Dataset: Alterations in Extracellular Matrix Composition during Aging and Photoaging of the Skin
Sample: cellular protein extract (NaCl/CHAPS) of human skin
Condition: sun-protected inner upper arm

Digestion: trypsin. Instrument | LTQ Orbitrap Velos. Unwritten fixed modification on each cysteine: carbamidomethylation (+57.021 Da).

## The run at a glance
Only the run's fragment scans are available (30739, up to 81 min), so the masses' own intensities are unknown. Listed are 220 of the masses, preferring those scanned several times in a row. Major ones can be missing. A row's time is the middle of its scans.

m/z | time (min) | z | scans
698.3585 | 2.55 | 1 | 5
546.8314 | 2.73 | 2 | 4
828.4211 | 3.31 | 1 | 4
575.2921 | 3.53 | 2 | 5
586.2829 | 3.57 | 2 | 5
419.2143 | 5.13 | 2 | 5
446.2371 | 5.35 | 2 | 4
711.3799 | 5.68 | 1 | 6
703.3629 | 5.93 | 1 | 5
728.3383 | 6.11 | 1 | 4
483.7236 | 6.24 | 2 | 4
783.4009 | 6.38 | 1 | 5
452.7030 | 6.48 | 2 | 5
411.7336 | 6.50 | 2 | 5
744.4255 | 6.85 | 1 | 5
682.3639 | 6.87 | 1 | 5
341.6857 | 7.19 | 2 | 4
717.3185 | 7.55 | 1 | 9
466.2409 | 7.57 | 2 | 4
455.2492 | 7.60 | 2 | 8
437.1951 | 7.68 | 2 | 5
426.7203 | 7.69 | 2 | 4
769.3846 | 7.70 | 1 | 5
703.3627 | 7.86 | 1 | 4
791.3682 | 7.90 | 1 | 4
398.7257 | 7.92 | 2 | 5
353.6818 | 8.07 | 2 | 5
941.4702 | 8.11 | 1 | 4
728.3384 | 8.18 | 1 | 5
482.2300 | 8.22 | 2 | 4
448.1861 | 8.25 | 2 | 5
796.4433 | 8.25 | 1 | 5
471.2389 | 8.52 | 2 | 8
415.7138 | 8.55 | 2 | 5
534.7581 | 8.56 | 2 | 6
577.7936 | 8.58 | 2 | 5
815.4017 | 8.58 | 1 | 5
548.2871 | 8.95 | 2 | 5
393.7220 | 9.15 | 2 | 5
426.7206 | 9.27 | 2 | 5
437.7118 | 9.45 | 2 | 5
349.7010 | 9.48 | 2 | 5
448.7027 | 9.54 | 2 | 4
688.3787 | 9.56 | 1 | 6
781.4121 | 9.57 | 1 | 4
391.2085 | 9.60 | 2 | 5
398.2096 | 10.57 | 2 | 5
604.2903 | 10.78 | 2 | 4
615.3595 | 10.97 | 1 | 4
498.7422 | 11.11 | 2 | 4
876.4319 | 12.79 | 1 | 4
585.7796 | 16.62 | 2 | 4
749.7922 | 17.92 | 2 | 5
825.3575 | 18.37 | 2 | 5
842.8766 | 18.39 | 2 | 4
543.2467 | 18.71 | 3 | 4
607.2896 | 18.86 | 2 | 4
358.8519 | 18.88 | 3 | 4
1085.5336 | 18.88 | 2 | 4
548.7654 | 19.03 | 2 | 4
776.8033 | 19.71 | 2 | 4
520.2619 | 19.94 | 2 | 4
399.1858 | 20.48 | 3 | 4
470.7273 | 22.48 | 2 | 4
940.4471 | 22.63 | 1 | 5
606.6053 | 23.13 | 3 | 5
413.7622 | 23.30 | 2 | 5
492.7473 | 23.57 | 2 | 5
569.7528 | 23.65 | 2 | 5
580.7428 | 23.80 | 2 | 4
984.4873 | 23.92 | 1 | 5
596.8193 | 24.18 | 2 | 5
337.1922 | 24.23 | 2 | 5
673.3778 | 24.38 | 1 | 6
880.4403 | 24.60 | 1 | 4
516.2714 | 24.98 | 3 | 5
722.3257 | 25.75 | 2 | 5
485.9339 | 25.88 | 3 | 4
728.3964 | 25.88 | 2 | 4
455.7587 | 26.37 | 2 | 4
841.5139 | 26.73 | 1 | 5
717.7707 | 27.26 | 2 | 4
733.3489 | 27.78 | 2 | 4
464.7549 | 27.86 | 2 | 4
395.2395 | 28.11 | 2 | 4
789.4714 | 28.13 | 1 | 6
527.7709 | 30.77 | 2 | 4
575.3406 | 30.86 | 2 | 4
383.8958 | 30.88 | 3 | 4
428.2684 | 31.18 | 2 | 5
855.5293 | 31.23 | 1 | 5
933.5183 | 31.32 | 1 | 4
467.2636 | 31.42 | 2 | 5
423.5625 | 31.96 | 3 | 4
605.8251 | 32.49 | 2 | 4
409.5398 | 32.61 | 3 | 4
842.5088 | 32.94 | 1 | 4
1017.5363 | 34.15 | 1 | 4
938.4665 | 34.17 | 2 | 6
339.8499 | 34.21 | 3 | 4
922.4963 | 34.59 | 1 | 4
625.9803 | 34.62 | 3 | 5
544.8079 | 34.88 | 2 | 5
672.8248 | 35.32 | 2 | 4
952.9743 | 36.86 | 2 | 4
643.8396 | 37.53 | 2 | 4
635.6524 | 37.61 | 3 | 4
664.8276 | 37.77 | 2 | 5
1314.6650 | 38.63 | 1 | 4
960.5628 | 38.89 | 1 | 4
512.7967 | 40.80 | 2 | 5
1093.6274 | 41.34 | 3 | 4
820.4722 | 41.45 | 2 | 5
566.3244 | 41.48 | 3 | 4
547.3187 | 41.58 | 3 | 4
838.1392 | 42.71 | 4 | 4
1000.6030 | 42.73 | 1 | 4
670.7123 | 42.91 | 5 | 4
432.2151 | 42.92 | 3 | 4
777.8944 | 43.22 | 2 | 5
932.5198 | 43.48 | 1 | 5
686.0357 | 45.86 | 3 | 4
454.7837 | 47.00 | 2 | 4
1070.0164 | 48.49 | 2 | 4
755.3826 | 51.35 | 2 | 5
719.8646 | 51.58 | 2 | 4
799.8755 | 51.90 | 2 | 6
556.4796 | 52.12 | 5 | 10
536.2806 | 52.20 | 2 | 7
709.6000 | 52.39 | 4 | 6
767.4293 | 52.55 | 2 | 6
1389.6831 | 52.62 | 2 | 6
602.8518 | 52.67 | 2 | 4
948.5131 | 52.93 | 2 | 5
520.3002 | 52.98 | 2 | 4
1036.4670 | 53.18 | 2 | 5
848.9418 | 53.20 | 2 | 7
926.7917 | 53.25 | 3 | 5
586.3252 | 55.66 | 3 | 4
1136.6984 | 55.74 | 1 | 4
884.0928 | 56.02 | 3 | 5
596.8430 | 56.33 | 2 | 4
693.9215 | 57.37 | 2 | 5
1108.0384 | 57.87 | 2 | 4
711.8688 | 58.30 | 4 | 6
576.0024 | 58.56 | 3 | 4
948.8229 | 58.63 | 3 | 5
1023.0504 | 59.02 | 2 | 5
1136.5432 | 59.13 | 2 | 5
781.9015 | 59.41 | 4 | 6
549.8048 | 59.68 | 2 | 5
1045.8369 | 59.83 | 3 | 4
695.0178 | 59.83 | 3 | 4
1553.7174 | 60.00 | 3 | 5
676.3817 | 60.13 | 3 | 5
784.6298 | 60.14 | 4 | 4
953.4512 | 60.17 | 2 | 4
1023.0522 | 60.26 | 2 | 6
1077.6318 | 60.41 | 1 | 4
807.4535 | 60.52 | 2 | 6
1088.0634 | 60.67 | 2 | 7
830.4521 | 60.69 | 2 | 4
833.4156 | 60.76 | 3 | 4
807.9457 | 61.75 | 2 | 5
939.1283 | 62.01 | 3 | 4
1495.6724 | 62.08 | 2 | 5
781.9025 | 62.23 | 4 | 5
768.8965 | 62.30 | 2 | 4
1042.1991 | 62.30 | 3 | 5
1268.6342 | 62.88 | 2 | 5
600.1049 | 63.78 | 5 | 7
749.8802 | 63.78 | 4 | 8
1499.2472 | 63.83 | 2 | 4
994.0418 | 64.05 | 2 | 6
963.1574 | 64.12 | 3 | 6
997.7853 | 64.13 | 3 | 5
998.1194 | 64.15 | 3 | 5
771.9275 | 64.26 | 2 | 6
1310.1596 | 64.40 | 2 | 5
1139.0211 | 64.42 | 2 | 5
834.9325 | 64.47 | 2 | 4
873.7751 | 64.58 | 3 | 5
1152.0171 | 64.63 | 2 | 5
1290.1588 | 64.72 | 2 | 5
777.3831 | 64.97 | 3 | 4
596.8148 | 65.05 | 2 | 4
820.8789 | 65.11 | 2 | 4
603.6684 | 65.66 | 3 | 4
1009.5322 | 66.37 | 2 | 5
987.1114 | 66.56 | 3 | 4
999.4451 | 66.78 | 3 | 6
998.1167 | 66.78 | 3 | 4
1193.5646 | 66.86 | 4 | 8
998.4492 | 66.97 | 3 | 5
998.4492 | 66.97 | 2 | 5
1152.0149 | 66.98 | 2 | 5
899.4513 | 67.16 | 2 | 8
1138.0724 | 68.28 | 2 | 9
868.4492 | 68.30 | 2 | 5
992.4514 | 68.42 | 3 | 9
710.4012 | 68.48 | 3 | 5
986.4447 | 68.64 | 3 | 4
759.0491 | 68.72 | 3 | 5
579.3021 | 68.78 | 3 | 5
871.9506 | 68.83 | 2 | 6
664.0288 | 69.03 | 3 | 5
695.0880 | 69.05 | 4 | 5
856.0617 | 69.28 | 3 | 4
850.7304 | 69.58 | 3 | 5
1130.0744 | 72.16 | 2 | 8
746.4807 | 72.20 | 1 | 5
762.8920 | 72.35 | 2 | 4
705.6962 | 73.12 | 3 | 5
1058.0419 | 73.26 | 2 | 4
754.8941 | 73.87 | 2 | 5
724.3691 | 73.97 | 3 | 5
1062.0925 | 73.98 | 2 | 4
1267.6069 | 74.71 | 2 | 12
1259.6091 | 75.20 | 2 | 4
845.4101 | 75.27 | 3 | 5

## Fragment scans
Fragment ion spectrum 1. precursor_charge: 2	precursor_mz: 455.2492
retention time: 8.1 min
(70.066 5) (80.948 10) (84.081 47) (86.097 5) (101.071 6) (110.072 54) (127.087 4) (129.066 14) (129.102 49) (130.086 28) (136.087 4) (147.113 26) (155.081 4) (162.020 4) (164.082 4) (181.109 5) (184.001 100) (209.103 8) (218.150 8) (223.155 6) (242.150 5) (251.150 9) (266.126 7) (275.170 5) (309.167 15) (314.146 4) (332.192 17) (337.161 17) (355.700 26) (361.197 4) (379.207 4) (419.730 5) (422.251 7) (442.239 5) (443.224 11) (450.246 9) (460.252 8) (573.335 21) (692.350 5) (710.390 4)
Match: AGAHLQGGAK, 99%
Protein: Glyceraldehyde-3-phosphate dehydrogenase (GAPDH, P04406)
Fragment matches: 84.08: immonium K-NH3, 86.10: immonium L/I, 101.07: a2, 110.07: immonium H, 129.07: b2, 129.10: y1-H2O, 130.09: y1-NH3, 147.11: y1, 181.11: internal AH-CO, 209.10: internal AH, 218.15: y2, 223.16: internal HL-CO, 242.15: internal LQ, 251.15: internal HL, 266.13: internal GAH, 275.17: y3, 309.17: a4, 314.15: internal QGGA, 332.19: y4, 337.16: b4, 355.70: y7²⁺, 379.21: internal HLQ, 419.73: y9²⁺, 422.25: a5, 443.22: y5-NH3, 450.25: b5, 460.25: y5, 573.34: y6, 692.35: b8, 710.39: y7

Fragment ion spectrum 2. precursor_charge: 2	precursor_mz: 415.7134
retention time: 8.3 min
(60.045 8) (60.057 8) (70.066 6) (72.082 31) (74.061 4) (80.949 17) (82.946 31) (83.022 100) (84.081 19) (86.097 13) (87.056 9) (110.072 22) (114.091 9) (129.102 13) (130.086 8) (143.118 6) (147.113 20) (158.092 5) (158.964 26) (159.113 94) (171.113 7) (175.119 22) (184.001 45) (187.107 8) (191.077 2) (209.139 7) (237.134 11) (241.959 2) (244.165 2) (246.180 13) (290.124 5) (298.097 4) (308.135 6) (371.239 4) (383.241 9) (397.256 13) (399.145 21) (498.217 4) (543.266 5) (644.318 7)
Match: SVTCHVK, 99%
Protein: Immunoglobulin heavy constant alpha 1 (IGHA1, P01876) (or a close relative)
Fragment matches: 60.05: a1, 72.08: immonium V, 74.06: immonium T, 84.08: immonium K-NH3, 110.07: immonium H, 129.10: y1-H2O, 130.09: y1-NH3, 147.11: y1, 159.11: a2, 187.11: b2, 246.18: y2, 383.24: y3, 399.15: internal TCH, 543.27: y4, 644.32: y5

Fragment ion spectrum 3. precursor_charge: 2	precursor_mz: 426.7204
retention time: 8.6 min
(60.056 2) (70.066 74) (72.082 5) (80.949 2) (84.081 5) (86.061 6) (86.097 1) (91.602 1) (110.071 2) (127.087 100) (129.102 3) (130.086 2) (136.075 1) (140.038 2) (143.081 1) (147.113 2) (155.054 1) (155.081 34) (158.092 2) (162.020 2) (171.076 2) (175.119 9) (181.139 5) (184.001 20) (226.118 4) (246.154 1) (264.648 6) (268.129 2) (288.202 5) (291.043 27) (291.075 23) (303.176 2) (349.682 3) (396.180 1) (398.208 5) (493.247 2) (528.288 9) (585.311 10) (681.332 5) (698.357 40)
Match: GPP(+15.99)GPQGAR, 90%
Protein: Collagen alpha-1(I) chain (COL1A1, P02452) (or a close relative)
Fragment matches: 70.07: immonium P, 127.09: a2, 143.08: internal P(+15.99)G-CO, 155.08: b2, 158.09: y1-NH3, 171.08: internal P(+15.99)G, 175.12: y1, 226.12: internal PQ, 246.15: y2, 264.65: y5²⁺, 268.13: b3, 303.18: y3, 349.68: y7²⁺, 398.21: y8²⁺, 528.29: y5, 585.31: y6, 681.33: y7-NH3, 698.36: y7

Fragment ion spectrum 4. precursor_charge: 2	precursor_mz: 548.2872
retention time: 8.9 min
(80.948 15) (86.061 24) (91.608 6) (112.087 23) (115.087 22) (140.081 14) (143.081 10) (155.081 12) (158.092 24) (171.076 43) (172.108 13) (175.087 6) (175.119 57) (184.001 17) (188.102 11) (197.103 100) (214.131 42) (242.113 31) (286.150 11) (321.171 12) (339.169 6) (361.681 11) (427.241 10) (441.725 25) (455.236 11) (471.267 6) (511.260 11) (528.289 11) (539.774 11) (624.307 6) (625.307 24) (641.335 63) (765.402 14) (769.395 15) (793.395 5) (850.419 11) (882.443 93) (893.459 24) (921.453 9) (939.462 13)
Match: GRSGPPPGSQR, 90%
Protein: Protein NCBP2AS2 (NCBP2AS2, Q69YL0)
Fragment matches: 112.09: immonium R-NH3, 155.08: internal GP, 158.09: y1-NH3, 175.12: y1, 197.10: b2-NH3, 214.13: b2, 242.11: internal SGP, 286.15: y2-NH3, 321.17: y6²⁺, 339.17: internal SGPP, 427.24: a5, 441.73: y9²⁺, 455.24: b5, 511.26: y10-NH3²⁺, 539.77: p-NH3²⁺, 624.31: y6-NH3, 641.34: y6, 765.40: a9, 793.40: b9, 882.44: y9, 893.46: a10, 921.45: b10

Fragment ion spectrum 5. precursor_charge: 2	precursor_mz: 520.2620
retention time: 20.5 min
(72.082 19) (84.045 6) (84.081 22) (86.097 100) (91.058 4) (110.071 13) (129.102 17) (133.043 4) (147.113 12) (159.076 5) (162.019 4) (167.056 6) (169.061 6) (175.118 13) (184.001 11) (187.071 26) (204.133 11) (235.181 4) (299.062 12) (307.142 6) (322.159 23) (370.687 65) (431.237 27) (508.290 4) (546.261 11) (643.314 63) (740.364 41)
Match: EGIPPDQQR, 99%
Protein: Ubiquitin-ribosomal protein eS31 fusion protein (RPS27A, P62979) (or a close relative)
Fragment matches: 84.05: immonium E-H2O, 86.10: immonium L/I, 159.08: a2, 169.06: b2-H2O, 175.12: y1, 187.07: b2, 322.16: y5²⁺, 370.69: y6²⁺, 431.24: y3, 546.26: y4, 643.31: y5, 740.36: y6

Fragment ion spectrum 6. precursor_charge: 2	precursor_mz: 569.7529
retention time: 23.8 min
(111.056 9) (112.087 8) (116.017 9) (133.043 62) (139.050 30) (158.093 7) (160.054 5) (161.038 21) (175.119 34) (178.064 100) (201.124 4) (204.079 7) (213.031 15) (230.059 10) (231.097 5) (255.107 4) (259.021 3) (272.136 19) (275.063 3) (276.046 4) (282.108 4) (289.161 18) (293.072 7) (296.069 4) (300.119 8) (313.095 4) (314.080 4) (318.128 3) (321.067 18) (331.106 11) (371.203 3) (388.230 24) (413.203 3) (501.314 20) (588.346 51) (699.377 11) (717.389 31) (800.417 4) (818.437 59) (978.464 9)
Match: CCTESLVNR, 99%
Protein: Albumin (ALB, P02768)
Fragment matches: 112.09: immonium R-NH3, 133.04: a1, 158.09: y1-NH3, 175.12: y1, 201.12: internal SL, 231.10: internal TE, 272.14: y2-NH3, 289.16: y2, 293.07: a2, 300.12: internal TES-H2O, 318.13: internal TES, 321.07: b2, 371.20: y3-NH3, 388.23: y3, 501.31: y4, 588.35: y5, 699.38: y6-H2O, 717.39: y6, 818.44: y7, 978.46: y8

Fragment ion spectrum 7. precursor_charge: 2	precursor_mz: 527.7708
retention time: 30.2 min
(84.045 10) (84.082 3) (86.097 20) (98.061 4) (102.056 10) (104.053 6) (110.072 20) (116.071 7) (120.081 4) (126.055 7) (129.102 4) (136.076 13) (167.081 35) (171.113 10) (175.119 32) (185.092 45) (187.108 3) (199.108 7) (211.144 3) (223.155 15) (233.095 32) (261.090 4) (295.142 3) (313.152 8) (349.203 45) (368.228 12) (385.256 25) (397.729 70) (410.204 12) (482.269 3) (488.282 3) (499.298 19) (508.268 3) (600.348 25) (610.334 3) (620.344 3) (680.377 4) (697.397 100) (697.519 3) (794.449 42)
Match: EMPPTNPIR, 99%
Protein: 14-3-3 protein sigma (SFN, P31947)
Fragment matches: 84.05: immonium E-H2O, 86.10: immonium L/I, 102.06: a1, 104.05: immonium M, 171.11: internal PT-CO, 175.12: y1, 199.11: internal PT, 211.14: internal PI, 233.10: a2, 261.09: b2, 295.14: internal PTN-H2O, 313.15: internal PTN, 349.20: y6²⁺, 368.23: y3-NH3, 385.26: y3, 397.73: y7²⁺, 410.20: internal PPTN, 482.27: y4-NH3, 499.30: y4, 600.35: y5, 620.34: internal PPTNPI, 680.38: y6-NH3, 697.40: y6, 794.45: y7

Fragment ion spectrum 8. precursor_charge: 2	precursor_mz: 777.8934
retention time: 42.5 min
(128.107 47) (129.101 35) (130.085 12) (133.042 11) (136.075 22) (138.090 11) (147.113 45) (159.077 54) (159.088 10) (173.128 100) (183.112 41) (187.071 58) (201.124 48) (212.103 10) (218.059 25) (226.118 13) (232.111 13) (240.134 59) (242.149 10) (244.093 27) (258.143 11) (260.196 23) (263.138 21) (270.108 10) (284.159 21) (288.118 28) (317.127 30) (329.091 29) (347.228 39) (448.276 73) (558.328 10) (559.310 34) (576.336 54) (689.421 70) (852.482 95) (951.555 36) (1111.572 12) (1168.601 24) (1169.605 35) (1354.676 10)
Match: VTGEGCVYLQTSLK, 99%
Protein: Alpha-2-macroglobulin (A2M, P01023)
Fragment matches: 129.10: y1-H2O, 130.09: y1-NH3, 133.04: immonium C(cam), 136.08: immonium Y, 147.11: y1, 159.08: internal TG, 173.13: a2, 183.11: b2-H2O, 187.07: internal GE, 201.12: b2, 218.06: internal GC, 240.13: b3-H2O, 242.15: internal LQ, 244.09: internal GEG, 258.14: b3, 260.20: y2, 263.14: internal VY, 270.11: internal TGE-H2O, 288.12: internal TGE, 317.13: internal GCV, 347.23: y3, 448.28: y4, 558.33: y5-H2O, 559.31: y5-NH3, 576.34: y5, 689.42: y6, 852.48: y7, 951.56: y8, 1111.57: y9, 1168.60: y10, 1169.61: y10+i, 1354.68: y12

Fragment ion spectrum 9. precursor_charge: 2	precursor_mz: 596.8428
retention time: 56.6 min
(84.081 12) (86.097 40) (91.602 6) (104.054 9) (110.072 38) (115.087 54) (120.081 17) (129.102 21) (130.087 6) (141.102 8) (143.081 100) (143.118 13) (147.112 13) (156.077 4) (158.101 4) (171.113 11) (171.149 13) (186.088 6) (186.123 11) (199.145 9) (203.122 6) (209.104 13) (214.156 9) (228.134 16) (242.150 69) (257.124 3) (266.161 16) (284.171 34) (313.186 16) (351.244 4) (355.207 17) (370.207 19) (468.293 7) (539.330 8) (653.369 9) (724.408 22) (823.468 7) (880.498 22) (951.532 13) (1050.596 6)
Match: (+43.01)-VVAGVANALAHK, 90%
Protein: Hemoglobin subunit beta (HBB, P68871) (or a close relative)
Fragment matches: 84.08: immonium K-NH3, 86.10: immonium L/I, 110.07: immonium H, 115.09: a1, 129.10: y1-H2O, 130.09: y1-NH3, 143.08: b1, 143.12: internal VA-CO, 147.11: y1, 171.11: internal VA, 186.09: internal AN, 209.10: internal AH, 214.16: a2, 228.13: internal VAG, 242.15: b2, 257.12: internal ANA, 266.16: y2-H2O, 284.17: y2, 313.19: b3, 355.21: y3, 370.21: b4, 468.29: y4, 539.33: y5, 653.37: y6, 724.41: y7, 880.50: y9, 951.53: y10, 1050.60: y11

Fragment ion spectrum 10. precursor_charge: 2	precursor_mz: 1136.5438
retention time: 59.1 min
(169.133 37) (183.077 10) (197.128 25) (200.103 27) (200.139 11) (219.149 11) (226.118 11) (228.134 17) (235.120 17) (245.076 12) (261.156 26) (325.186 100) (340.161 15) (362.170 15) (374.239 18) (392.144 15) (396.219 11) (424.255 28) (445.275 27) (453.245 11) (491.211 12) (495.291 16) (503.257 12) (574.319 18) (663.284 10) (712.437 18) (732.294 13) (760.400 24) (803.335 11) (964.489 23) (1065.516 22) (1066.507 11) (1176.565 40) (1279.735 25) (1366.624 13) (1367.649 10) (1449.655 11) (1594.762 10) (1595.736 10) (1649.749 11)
Match: AQPVQVAEGSEPDGFWEALGGK, 98%
Protein: Gelsolin (GSN, P06396)
Fragment matches: 183.08: b2-NH3, 200.10: b2, 228.13: internal LGG, 261.16: y3, 325.19: internal QPV, 374.24: y4, 396.22: b4, 424.26: internal PVQV, 445.28: y5, 453.25: internal QPVQ, 495.29: internal PVQVA, 574.32: y6, 732.29: internal PDGFWE, 760.40: y7, 964.49: y9, 1176.57: y11, 1449.66: y14, 1649.75: y16

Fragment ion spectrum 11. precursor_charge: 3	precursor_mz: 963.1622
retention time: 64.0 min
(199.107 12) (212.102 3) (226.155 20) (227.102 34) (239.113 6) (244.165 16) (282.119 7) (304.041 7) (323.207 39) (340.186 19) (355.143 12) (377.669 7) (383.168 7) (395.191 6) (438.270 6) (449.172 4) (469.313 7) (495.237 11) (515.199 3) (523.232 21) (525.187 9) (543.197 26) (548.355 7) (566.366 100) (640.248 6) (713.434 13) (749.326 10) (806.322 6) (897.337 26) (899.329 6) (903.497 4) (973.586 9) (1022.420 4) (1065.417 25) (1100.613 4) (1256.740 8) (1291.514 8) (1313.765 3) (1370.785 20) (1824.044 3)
Match: (+43.01)-THTCPPCPAPELLGGPSVFLFPPKPK, 85%
Protein: Immunoglobulin gamma-1 heavy chain (P0DOX5) (or a close relative)
Fragment matches: 199.11: internal PE-CO, 212.10: internal GGP, 226.16: y2-H2O, 227.10: internal PE, 239.11: internal HT, 244.17: y2, 282.12: b2, 323.21: internal PPK, 340.19: internal PEL, 355.14: internal CPP, 383.17: b3, 395.19: internal PAPE, 449.17: b7²⁺, 469.31: y4, 515.20: a4, 523.23: internal PPCPA, 525.19: b4-H2O, 543.20: b4, 566.37: y5, 640.25: b5, 713.43: y6, 897.34: b7, 973.59: y8, 1065.42: b9, 1256.74: y11, 1291.51: b11, 1313.77: y12, 1370.79: y13

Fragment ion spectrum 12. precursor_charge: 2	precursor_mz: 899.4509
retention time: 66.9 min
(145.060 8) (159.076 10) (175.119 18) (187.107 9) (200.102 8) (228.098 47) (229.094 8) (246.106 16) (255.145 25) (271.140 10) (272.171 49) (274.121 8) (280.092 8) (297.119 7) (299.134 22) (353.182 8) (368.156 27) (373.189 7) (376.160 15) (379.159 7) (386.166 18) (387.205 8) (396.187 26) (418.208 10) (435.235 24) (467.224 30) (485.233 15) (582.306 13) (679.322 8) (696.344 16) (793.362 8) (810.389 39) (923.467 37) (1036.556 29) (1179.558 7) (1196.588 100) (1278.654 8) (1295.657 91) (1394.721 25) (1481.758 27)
Match: SGTASVVCLLNNFYPR, 99%
Protein: Immunoglobulin kappa light chain (P0DOX7) (or a close relative)
Fragment matches: 145.06: b2, 159.08: internal GT, 175.12: y1, 187.11: internal SV, 228.10: b3-H2O, 229.09: internal NN, 246.11: b3, 255.15: y2-NH3, 272.17: y2, 274.12: internal CL, 299.13: b4-H2O, 373.19: internal VCL, 376.16: internal NNF, 386.17: b5-H2O, 387.21: internal CLL, 418.21: y3-NH3, 435.24: y3, 485.23: b6-H2O, 582.31: y4, 679.32: y5-NH3, 696.34: y5, 793.36: y6-NH3, 810.39: y6, 923.47: y7, 1036.56: y8, 1179.56: y9-NH3, 1196.59: y9, 1295.66: y10, 1394.72: y11, 1481.76: y12

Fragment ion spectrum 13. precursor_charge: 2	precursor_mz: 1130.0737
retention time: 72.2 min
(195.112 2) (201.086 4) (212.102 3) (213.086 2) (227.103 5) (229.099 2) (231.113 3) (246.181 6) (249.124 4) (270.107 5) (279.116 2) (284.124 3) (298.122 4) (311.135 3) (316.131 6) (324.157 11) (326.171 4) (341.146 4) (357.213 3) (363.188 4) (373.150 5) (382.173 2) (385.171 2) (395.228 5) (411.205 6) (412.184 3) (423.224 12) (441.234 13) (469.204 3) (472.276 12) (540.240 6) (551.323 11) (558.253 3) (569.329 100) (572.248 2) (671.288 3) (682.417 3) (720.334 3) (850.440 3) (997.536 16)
Match: GTEAAGAMFLEAIPMSIPPEVK, 90%
Protein: Alpha-1-antitrypsin (SERPINA1, P01009)
Fragment matches: 195.11: internal PP, 201.09: internal EA, 227.10: internal PE, 229.10: internal PM, 246.18: y2, 270.11: b3-H2O, 279.12: internal MF, 298.12: internal PMS-H2O, 316.13: internal PMS, 324.16: internal PPE, 326.17: internal PEV, 341.15: b4-H2O, 357.21: y3-H2O, 395.23: internal SIPP, 412.18: b5-H2O, 423.22: internal PPEV, 469.20: b6-H2O, 472.28: y4, 540.24: b7-H2O, 551.32: y5-H2O, 558.25: b7, 569.33: y5, 671.29: b8-H2O, 682.42: y6, 997.54: y9

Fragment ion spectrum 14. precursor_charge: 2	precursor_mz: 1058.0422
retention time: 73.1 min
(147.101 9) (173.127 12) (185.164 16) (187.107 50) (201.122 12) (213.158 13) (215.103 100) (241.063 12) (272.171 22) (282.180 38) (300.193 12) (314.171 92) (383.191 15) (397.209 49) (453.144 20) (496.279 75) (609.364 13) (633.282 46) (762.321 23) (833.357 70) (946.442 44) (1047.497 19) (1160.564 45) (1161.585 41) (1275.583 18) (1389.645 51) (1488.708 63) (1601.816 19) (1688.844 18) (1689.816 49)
Match: DVVLSIVNDLTIAESNCPR, 99%
Protein: Collagen alpha-3(VI) chain (COL6A3, P12111)
Fragment matches: 173.13: internal LS-CO, 185.16: internal VL-CO, 187.11: a2, 201.12: internal LS, 213.16: internal VL, 215.10: b2, 272.17: y2, 282.18: internal VLS-H2O, 300.19: internal VLS, 314.17: b3, 496.28: b5-H2O, 609.36: b6-H2O, 633.28: y5, 762.32: y6, 833.36: y7, 946.44: y8, 1047.50: y9, 1160.56: y10, 1275.58: y11, 1389.65: y12, 1488.71: y13, 1601.82: y14, 1688.84: y15

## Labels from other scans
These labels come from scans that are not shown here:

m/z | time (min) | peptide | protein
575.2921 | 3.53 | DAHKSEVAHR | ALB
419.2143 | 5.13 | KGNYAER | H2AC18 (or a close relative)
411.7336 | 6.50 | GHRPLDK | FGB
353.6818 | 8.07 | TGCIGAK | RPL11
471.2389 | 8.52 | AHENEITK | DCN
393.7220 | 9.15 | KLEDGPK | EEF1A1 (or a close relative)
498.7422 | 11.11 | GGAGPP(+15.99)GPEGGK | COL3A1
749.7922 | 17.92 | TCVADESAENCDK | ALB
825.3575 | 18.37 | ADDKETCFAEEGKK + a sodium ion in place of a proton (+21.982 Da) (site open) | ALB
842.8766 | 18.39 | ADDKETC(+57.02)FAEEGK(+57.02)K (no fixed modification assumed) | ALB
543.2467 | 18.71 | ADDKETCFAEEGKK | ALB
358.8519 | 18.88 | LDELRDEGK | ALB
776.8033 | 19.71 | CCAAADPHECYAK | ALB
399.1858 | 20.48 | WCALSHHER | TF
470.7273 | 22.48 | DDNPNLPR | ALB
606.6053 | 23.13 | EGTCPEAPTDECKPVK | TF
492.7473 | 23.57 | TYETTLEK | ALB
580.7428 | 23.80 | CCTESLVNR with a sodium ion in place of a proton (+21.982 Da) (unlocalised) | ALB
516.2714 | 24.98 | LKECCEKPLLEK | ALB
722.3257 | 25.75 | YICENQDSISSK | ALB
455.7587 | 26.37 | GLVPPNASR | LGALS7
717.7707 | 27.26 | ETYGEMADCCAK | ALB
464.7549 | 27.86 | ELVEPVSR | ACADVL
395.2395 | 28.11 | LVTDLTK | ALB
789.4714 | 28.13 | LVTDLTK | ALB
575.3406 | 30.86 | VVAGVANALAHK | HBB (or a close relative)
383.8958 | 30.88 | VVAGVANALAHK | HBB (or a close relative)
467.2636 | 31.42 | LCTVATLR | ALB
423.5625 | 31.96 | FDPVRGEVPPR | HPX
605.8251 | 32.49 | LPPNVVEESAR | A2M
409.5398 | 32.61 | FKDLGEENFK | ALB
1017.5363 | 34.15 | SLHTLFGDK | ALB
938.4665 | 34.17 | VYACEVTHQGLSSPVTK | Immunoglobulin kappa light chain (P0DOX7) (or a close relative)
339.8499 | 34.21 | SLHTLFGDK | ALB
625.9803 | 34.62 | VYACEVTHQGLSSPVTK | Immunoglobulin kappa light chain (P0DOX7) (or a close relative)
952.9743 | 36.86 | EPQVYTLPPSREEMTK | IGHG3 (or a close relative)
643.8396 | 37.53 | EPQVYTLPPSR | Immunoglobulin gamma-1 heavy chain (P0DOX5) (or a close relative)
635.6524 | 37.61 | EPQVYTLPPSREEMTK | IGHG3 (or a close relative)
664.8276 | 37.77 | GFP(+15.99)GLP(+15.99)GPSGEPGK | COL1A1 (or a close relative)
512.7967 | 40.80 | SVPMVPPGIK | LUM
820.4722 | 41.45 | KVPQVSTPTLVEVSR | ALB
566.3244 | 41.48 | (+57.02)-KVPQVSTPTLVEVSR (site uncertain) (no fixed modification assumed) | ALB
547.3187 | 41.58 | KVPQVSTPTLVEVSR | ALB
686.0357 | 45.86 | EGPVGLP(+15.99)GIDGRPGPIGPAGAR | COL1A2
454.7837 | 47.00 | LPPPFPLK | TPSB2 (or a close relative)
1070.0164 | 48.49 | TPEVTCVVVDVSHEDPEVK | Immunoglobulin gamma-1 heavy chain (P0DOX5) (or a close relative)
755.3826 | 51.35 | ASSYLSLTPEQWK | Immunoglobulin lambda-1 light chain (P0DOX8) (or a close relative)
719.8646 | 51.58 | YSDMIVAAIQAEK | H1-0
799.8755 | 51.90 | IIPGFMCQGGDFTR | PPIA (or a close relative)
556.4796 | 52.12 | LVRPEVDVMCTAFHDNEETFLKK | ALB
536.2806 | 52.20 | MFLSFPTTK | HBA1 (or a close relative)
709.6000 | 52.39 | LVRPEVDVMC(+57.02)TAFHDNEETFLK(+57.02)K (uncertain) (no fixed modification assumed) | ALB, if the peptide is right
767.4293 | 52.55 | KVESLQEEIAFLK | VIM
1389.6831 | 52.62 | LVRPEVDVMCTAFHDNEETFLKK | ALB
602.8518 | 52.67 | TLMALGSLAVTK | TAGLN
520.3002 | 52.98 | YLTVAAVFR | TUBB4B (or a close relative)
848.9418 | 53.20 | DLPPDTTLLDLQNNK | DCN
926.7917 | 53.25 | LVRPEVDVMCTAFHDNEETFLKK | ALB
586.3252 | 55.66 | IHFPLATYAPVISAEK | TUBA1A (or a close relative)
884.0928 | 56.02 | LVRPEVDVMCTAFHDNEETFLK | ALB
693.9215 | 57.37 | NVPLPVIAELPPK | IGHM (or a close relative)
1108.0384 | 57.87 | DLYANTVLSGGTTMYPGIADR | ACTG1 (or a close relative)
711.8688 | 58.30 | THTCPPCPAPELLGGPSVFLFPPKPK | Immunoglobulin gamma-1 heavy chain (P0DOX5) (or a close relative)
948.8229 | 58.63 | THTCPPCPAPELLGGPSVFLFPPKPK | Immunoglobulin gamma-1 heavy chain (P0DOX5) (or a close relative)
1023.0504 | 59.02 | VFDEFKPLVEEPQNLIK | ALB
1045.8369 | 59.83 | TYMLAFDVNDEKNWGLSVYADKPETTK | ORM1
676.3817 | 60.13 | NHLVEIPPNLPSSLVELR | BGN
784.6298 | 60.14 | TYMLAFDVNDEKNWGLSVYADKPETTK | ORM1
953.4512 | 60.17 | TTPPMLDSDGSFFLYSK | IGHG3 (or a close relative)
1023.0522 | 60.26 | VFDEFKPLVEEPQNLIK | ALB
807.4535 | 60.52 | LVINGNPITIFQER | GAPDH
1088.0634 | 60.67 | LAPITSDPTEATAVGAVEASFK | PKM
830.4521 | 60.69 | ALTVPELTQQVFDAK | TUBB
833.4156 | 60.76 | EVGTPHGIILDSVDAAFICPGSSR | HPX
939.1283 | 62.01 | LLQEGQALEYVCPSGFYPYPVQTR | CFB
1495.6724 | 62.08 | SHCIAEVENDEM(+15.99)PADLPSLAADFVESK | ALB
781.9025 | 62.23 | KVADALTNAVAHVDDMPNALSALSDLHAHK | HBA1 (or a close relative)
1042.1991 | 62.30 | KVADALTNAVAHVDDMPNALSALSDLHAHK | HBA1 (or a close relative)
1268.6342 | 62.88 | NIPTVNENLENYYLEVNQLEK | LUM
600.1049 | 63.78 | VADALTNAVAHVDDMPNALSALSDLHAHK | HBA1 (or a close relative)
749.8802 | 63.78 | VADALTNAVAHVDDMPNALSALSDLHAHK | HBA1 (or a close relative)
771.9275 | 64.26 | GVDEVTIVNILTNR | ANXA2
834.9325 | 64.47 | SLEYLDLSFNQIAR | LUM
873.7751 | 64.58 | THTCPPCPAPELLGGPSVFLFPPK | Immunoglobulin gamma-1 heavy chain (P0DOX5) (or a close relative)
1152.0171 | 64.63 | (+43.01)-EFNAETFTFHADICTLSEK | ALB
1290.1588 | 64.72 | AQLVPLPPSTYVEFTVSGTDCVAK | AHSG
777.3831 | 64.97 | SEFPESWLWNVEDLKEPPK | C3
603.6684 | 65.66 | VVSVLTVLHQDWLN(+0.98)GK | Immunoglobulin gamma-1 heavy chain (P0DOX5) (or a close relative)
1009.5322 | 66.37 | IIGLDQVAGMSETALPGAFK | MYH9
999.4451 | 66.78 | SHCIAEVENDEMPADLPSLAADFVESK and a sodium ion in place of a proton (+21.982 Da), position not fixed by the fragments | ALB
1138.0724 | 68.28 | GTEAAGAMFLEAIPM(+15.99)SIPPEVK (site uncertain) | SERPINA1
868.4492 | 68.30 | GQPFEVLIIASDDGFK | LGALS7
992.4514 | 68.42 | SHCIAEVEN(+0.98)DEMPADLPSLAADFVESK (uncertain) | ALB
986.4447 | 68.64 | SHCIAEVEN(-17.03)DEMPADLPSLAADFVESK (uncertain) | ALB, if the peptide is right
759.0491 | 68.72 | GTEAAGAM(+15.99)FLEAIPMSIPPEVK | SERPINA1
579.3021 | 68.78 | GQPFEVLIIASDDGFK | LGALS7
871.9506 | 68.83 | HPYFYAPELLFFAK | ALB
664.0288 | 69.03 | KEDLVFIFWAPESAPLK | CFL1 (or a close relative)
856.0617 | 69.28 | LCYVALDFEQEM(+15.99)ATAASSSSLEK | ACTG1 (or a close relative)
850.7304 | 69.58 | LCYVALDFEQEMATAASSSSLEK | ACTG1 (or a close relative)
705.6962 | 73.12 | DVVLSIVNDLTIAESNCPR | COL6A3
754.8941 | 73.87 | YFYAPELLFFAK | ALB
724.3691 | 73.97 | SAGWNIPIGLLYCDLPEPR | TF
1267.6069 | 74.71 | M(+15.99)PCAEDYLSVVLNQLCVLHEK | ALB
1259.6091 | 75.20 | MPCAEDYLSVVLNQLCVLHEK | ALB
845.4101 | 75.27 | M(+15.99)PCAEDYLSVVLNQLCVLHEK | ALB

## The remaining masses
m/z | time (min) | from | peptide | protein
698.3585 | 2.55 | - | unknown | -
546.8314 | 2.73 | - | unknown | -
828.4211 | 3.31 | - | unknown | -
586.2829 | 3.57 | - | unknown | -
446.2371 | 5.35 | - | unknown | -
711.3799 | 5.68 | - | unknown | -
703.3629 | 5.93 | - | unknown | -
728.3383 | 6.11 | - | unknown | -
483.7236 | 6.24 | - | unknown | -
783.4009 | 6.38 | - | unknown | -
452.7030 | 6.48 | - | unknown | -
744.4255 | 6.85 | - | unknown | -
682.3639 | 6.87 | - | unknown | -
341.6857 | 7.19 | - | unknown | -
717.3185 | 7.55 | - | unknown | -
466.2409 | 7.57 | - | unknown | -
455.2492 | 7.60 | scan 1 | AGAHLQGGAK | GAPDH
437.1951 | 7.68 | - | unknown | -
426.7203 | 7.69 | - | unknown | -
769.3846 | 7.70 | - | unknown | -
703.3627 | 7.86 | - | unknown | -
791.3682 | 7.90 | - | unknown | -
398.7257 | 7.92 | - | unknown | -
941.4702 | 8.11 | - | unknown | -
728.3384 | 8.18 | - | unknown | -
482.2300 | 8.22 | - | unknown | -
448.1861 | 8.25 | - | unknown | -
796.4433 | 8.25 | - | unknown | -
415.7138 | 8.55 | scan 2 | SVTCHVK | IGHA1 (or a close relative)
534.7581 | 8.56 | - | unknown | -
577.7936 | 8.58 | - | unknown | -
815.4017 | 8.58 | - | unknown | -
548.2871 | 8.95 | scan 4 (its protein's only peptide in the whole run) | GRSGPPPGSQR | NCBP2AS2 (rests on one peptide)
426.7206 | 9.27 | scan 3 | GPP(+15.99)GPQGAR | COL1A1 (or a close relative)
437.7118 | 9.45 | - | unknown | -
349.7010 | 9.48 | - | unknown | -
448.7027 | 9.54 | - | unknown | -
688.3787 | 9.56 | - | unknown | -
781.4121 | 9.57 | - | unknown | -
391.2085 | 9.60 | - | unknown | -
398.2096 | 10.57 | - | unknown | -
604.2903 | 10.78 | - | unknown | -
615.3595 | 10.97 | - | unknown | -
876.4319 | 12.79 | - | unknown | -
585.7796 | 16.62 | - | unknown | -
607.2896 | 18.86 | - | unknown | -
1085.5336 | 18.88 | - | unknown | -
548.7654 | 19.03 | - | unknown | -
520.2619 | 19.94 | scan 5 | EGIPPDQQR | RPS27A (or a close relative)
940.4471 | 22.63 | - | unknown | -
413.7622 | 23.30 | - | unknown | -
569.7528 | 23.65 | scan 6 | CCTESLVNR | ALB
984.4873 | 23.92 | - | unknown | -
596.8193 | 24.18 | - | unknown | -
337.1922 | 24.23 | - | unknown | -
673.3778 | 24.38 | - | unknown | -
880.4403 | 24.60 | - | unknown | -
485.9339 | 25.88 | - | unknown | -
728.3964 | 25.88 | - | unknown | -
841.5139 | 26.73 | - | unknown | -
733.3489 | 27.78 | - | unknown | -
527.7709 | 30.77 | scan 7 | EMPPTNPIR | SFN
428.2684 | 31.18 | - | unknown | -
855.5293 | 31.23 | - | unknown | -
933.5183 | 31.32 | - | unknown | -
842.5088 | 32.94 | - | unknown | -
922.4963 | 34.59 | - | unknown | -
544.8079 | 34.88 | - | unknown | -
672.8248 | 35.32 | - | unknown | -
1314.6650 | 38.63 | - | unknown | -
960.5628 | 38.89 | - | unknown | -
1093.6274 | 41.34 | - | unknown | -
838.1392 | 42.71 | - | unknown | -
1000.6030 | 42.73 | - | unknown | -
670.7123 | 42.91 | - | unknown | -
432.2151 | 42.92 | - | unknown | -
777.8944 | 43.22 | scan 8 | VTGEGCVYLQTSLK | A2M
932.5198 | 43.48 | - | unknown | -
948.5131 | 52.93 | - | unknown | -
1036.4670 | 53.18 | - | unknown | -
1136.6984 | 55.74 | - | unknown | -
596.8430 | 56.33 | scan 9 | (+43.01)-VVAGVANALAHK | HBB (or a close relative)
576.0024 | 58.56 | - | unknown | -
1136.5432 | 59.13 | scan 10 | AQPVQVAEGSEPDGFWEALGGK | GSN
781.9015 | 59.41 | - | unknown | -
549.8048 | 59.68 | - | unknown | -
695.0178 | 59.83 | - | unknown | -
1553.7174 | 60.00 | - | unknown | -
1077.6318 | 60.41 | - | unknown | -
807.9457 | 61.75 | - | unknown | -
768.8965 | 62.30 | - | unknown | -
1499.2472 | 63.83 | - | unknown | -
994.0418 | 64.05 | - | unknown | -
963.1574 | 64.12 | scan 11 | (+43.01)-THTCPPCPAPELLGGPSVFLFPPKPK | Immunoglobulin gamma-1 heavy chain (P0DOX5) (or a close relative)
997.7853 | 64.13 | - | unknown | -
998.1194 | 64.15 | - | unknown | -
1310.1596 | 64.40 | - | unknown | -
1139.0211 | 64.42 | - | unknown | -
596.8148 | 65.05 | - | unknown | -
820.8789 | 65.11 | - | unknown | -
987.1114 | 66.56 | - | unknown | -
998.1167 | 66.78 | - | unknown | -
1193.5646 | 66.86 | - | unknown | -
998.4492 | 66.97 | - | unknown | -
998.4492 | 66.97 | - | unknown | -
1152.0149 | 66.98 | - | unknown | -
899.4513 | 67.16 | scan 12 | SGTASVVCLLNNFYPR | Immunoglobulin kappa light chain (P0DOX7) (or a close relative)
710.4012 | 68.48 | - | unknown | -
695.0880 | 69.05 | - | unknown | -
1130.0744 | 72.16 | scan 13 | GTEAAGAMFLEAIPMSIPPEVK | SERPINA1
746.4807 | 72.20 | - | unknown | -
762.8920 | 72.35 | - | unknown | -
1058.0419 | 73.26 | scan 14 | DVVLSIVNDLTIAESNCPR | COL6A3
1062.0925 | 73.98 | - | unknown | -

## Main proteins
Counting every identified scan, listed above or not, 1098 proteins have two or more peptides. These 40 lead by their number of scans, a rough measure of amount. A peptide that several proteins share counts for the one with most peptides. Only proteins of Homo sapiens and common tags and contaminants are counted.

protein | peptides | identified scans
Albumin (ALB, P02768) | 122 | 1072
Hemoglobin subunit alpha (HBA1, P69905) | 20 | 200
Collagen alpha-3(VI) chain (COL6A3, P12111) | 104 | 194
Neuroblast differentiation-associated protein AHNAK (AHNAK, Q09666) | 149 | 186
Serotransferrin (TF, P02787) | 52 | 164
Alpha-2-macroglobulin (A2M, P01023) | 72 | 156
Hemoglobin subunit beta (HBB, P68871) | 15 | 151
Fibrillin-1 (FBN1, P35555) | 91 | 130
Filamin-A (FLNA, P21333) | 94 | 128
Actin, cytoplasmic 2 (ACTG1, P63261) | 25 | 127
Complement C3 (C3, P01024) | 79 | 114
Vimentin (VIM, P08670) | 40 | 112
Immunoglobulin gamma-1 heavy chain (P0DOX5) | 27 | 112
Alpha-1-antitrypsin (SERPINA1, P01009) | 28 | 104
Spectrin alpha chain, non-erythrocytic 1 (SPTAN1, Q13813) | 86 | 100
Myosin-9 (MYH9, P35579) | 76 | 98
Immunoglobulin kappa light chain (P0DOX7) | 10 | 96
Collagen alpha-1(I) chain (COL1A1, P02452) | 39 | 91
Apolipoprotein B-100 (APOB, P04114) | 66 | 79
Collagen alpha-1(XIV) chain (COL14A1, Q05707) | 50 | 77
Annexin A2 (ANXA2, P07355) | 27 | 71
Alpha-actinin-4 (ACTN4, O43707) | 48 | 70
Collagen alpha-1(VI) chain (COL6A1, P12109) | 40 | 70
Myosin-11 (MYH11, P35749) | 55 | 69
Pyruvate kinase PKM (PKM, P14618) | 37 | 68
Fibrinogen beta chain (FGB, P02675) | 34 | 67
Apolipoprotein A-I (APOA1, P02647) | 32 | 67
Collagen alpha-2(VI) chain (COL6A2, P12110) | 31 | 64
Spectrin beta chain, non-erythrocytic 1 (SPTBN1, Q01082) | 57 | 63
Filaggrin (FLG, P20930) | 42 | 62
Collagen alpha-2(I) chain (COL1A2, P08123) | 32 | 61
Ras GTPase-activating-like protein IQGAP1 (IQGAP1, P46940) | 50 | 59
Gelsolin (GSN, P06396) | 32 | 59
Lumican (LUM, P51884) | 14 | 59
Complement factor H (CFH, P08603) | 41 | 58
Fibrinogen alpha chain (FGA, P02671) | 27 | 58
Ceruloplasmin (CP, P00450) | 32 | 57
Prelamin-A/C (LMNA, P02545) | 39 | 56
Hemopexin (HPX, P02790) | 20 | 56
Decorin (DCN, P07585) | 18 | 55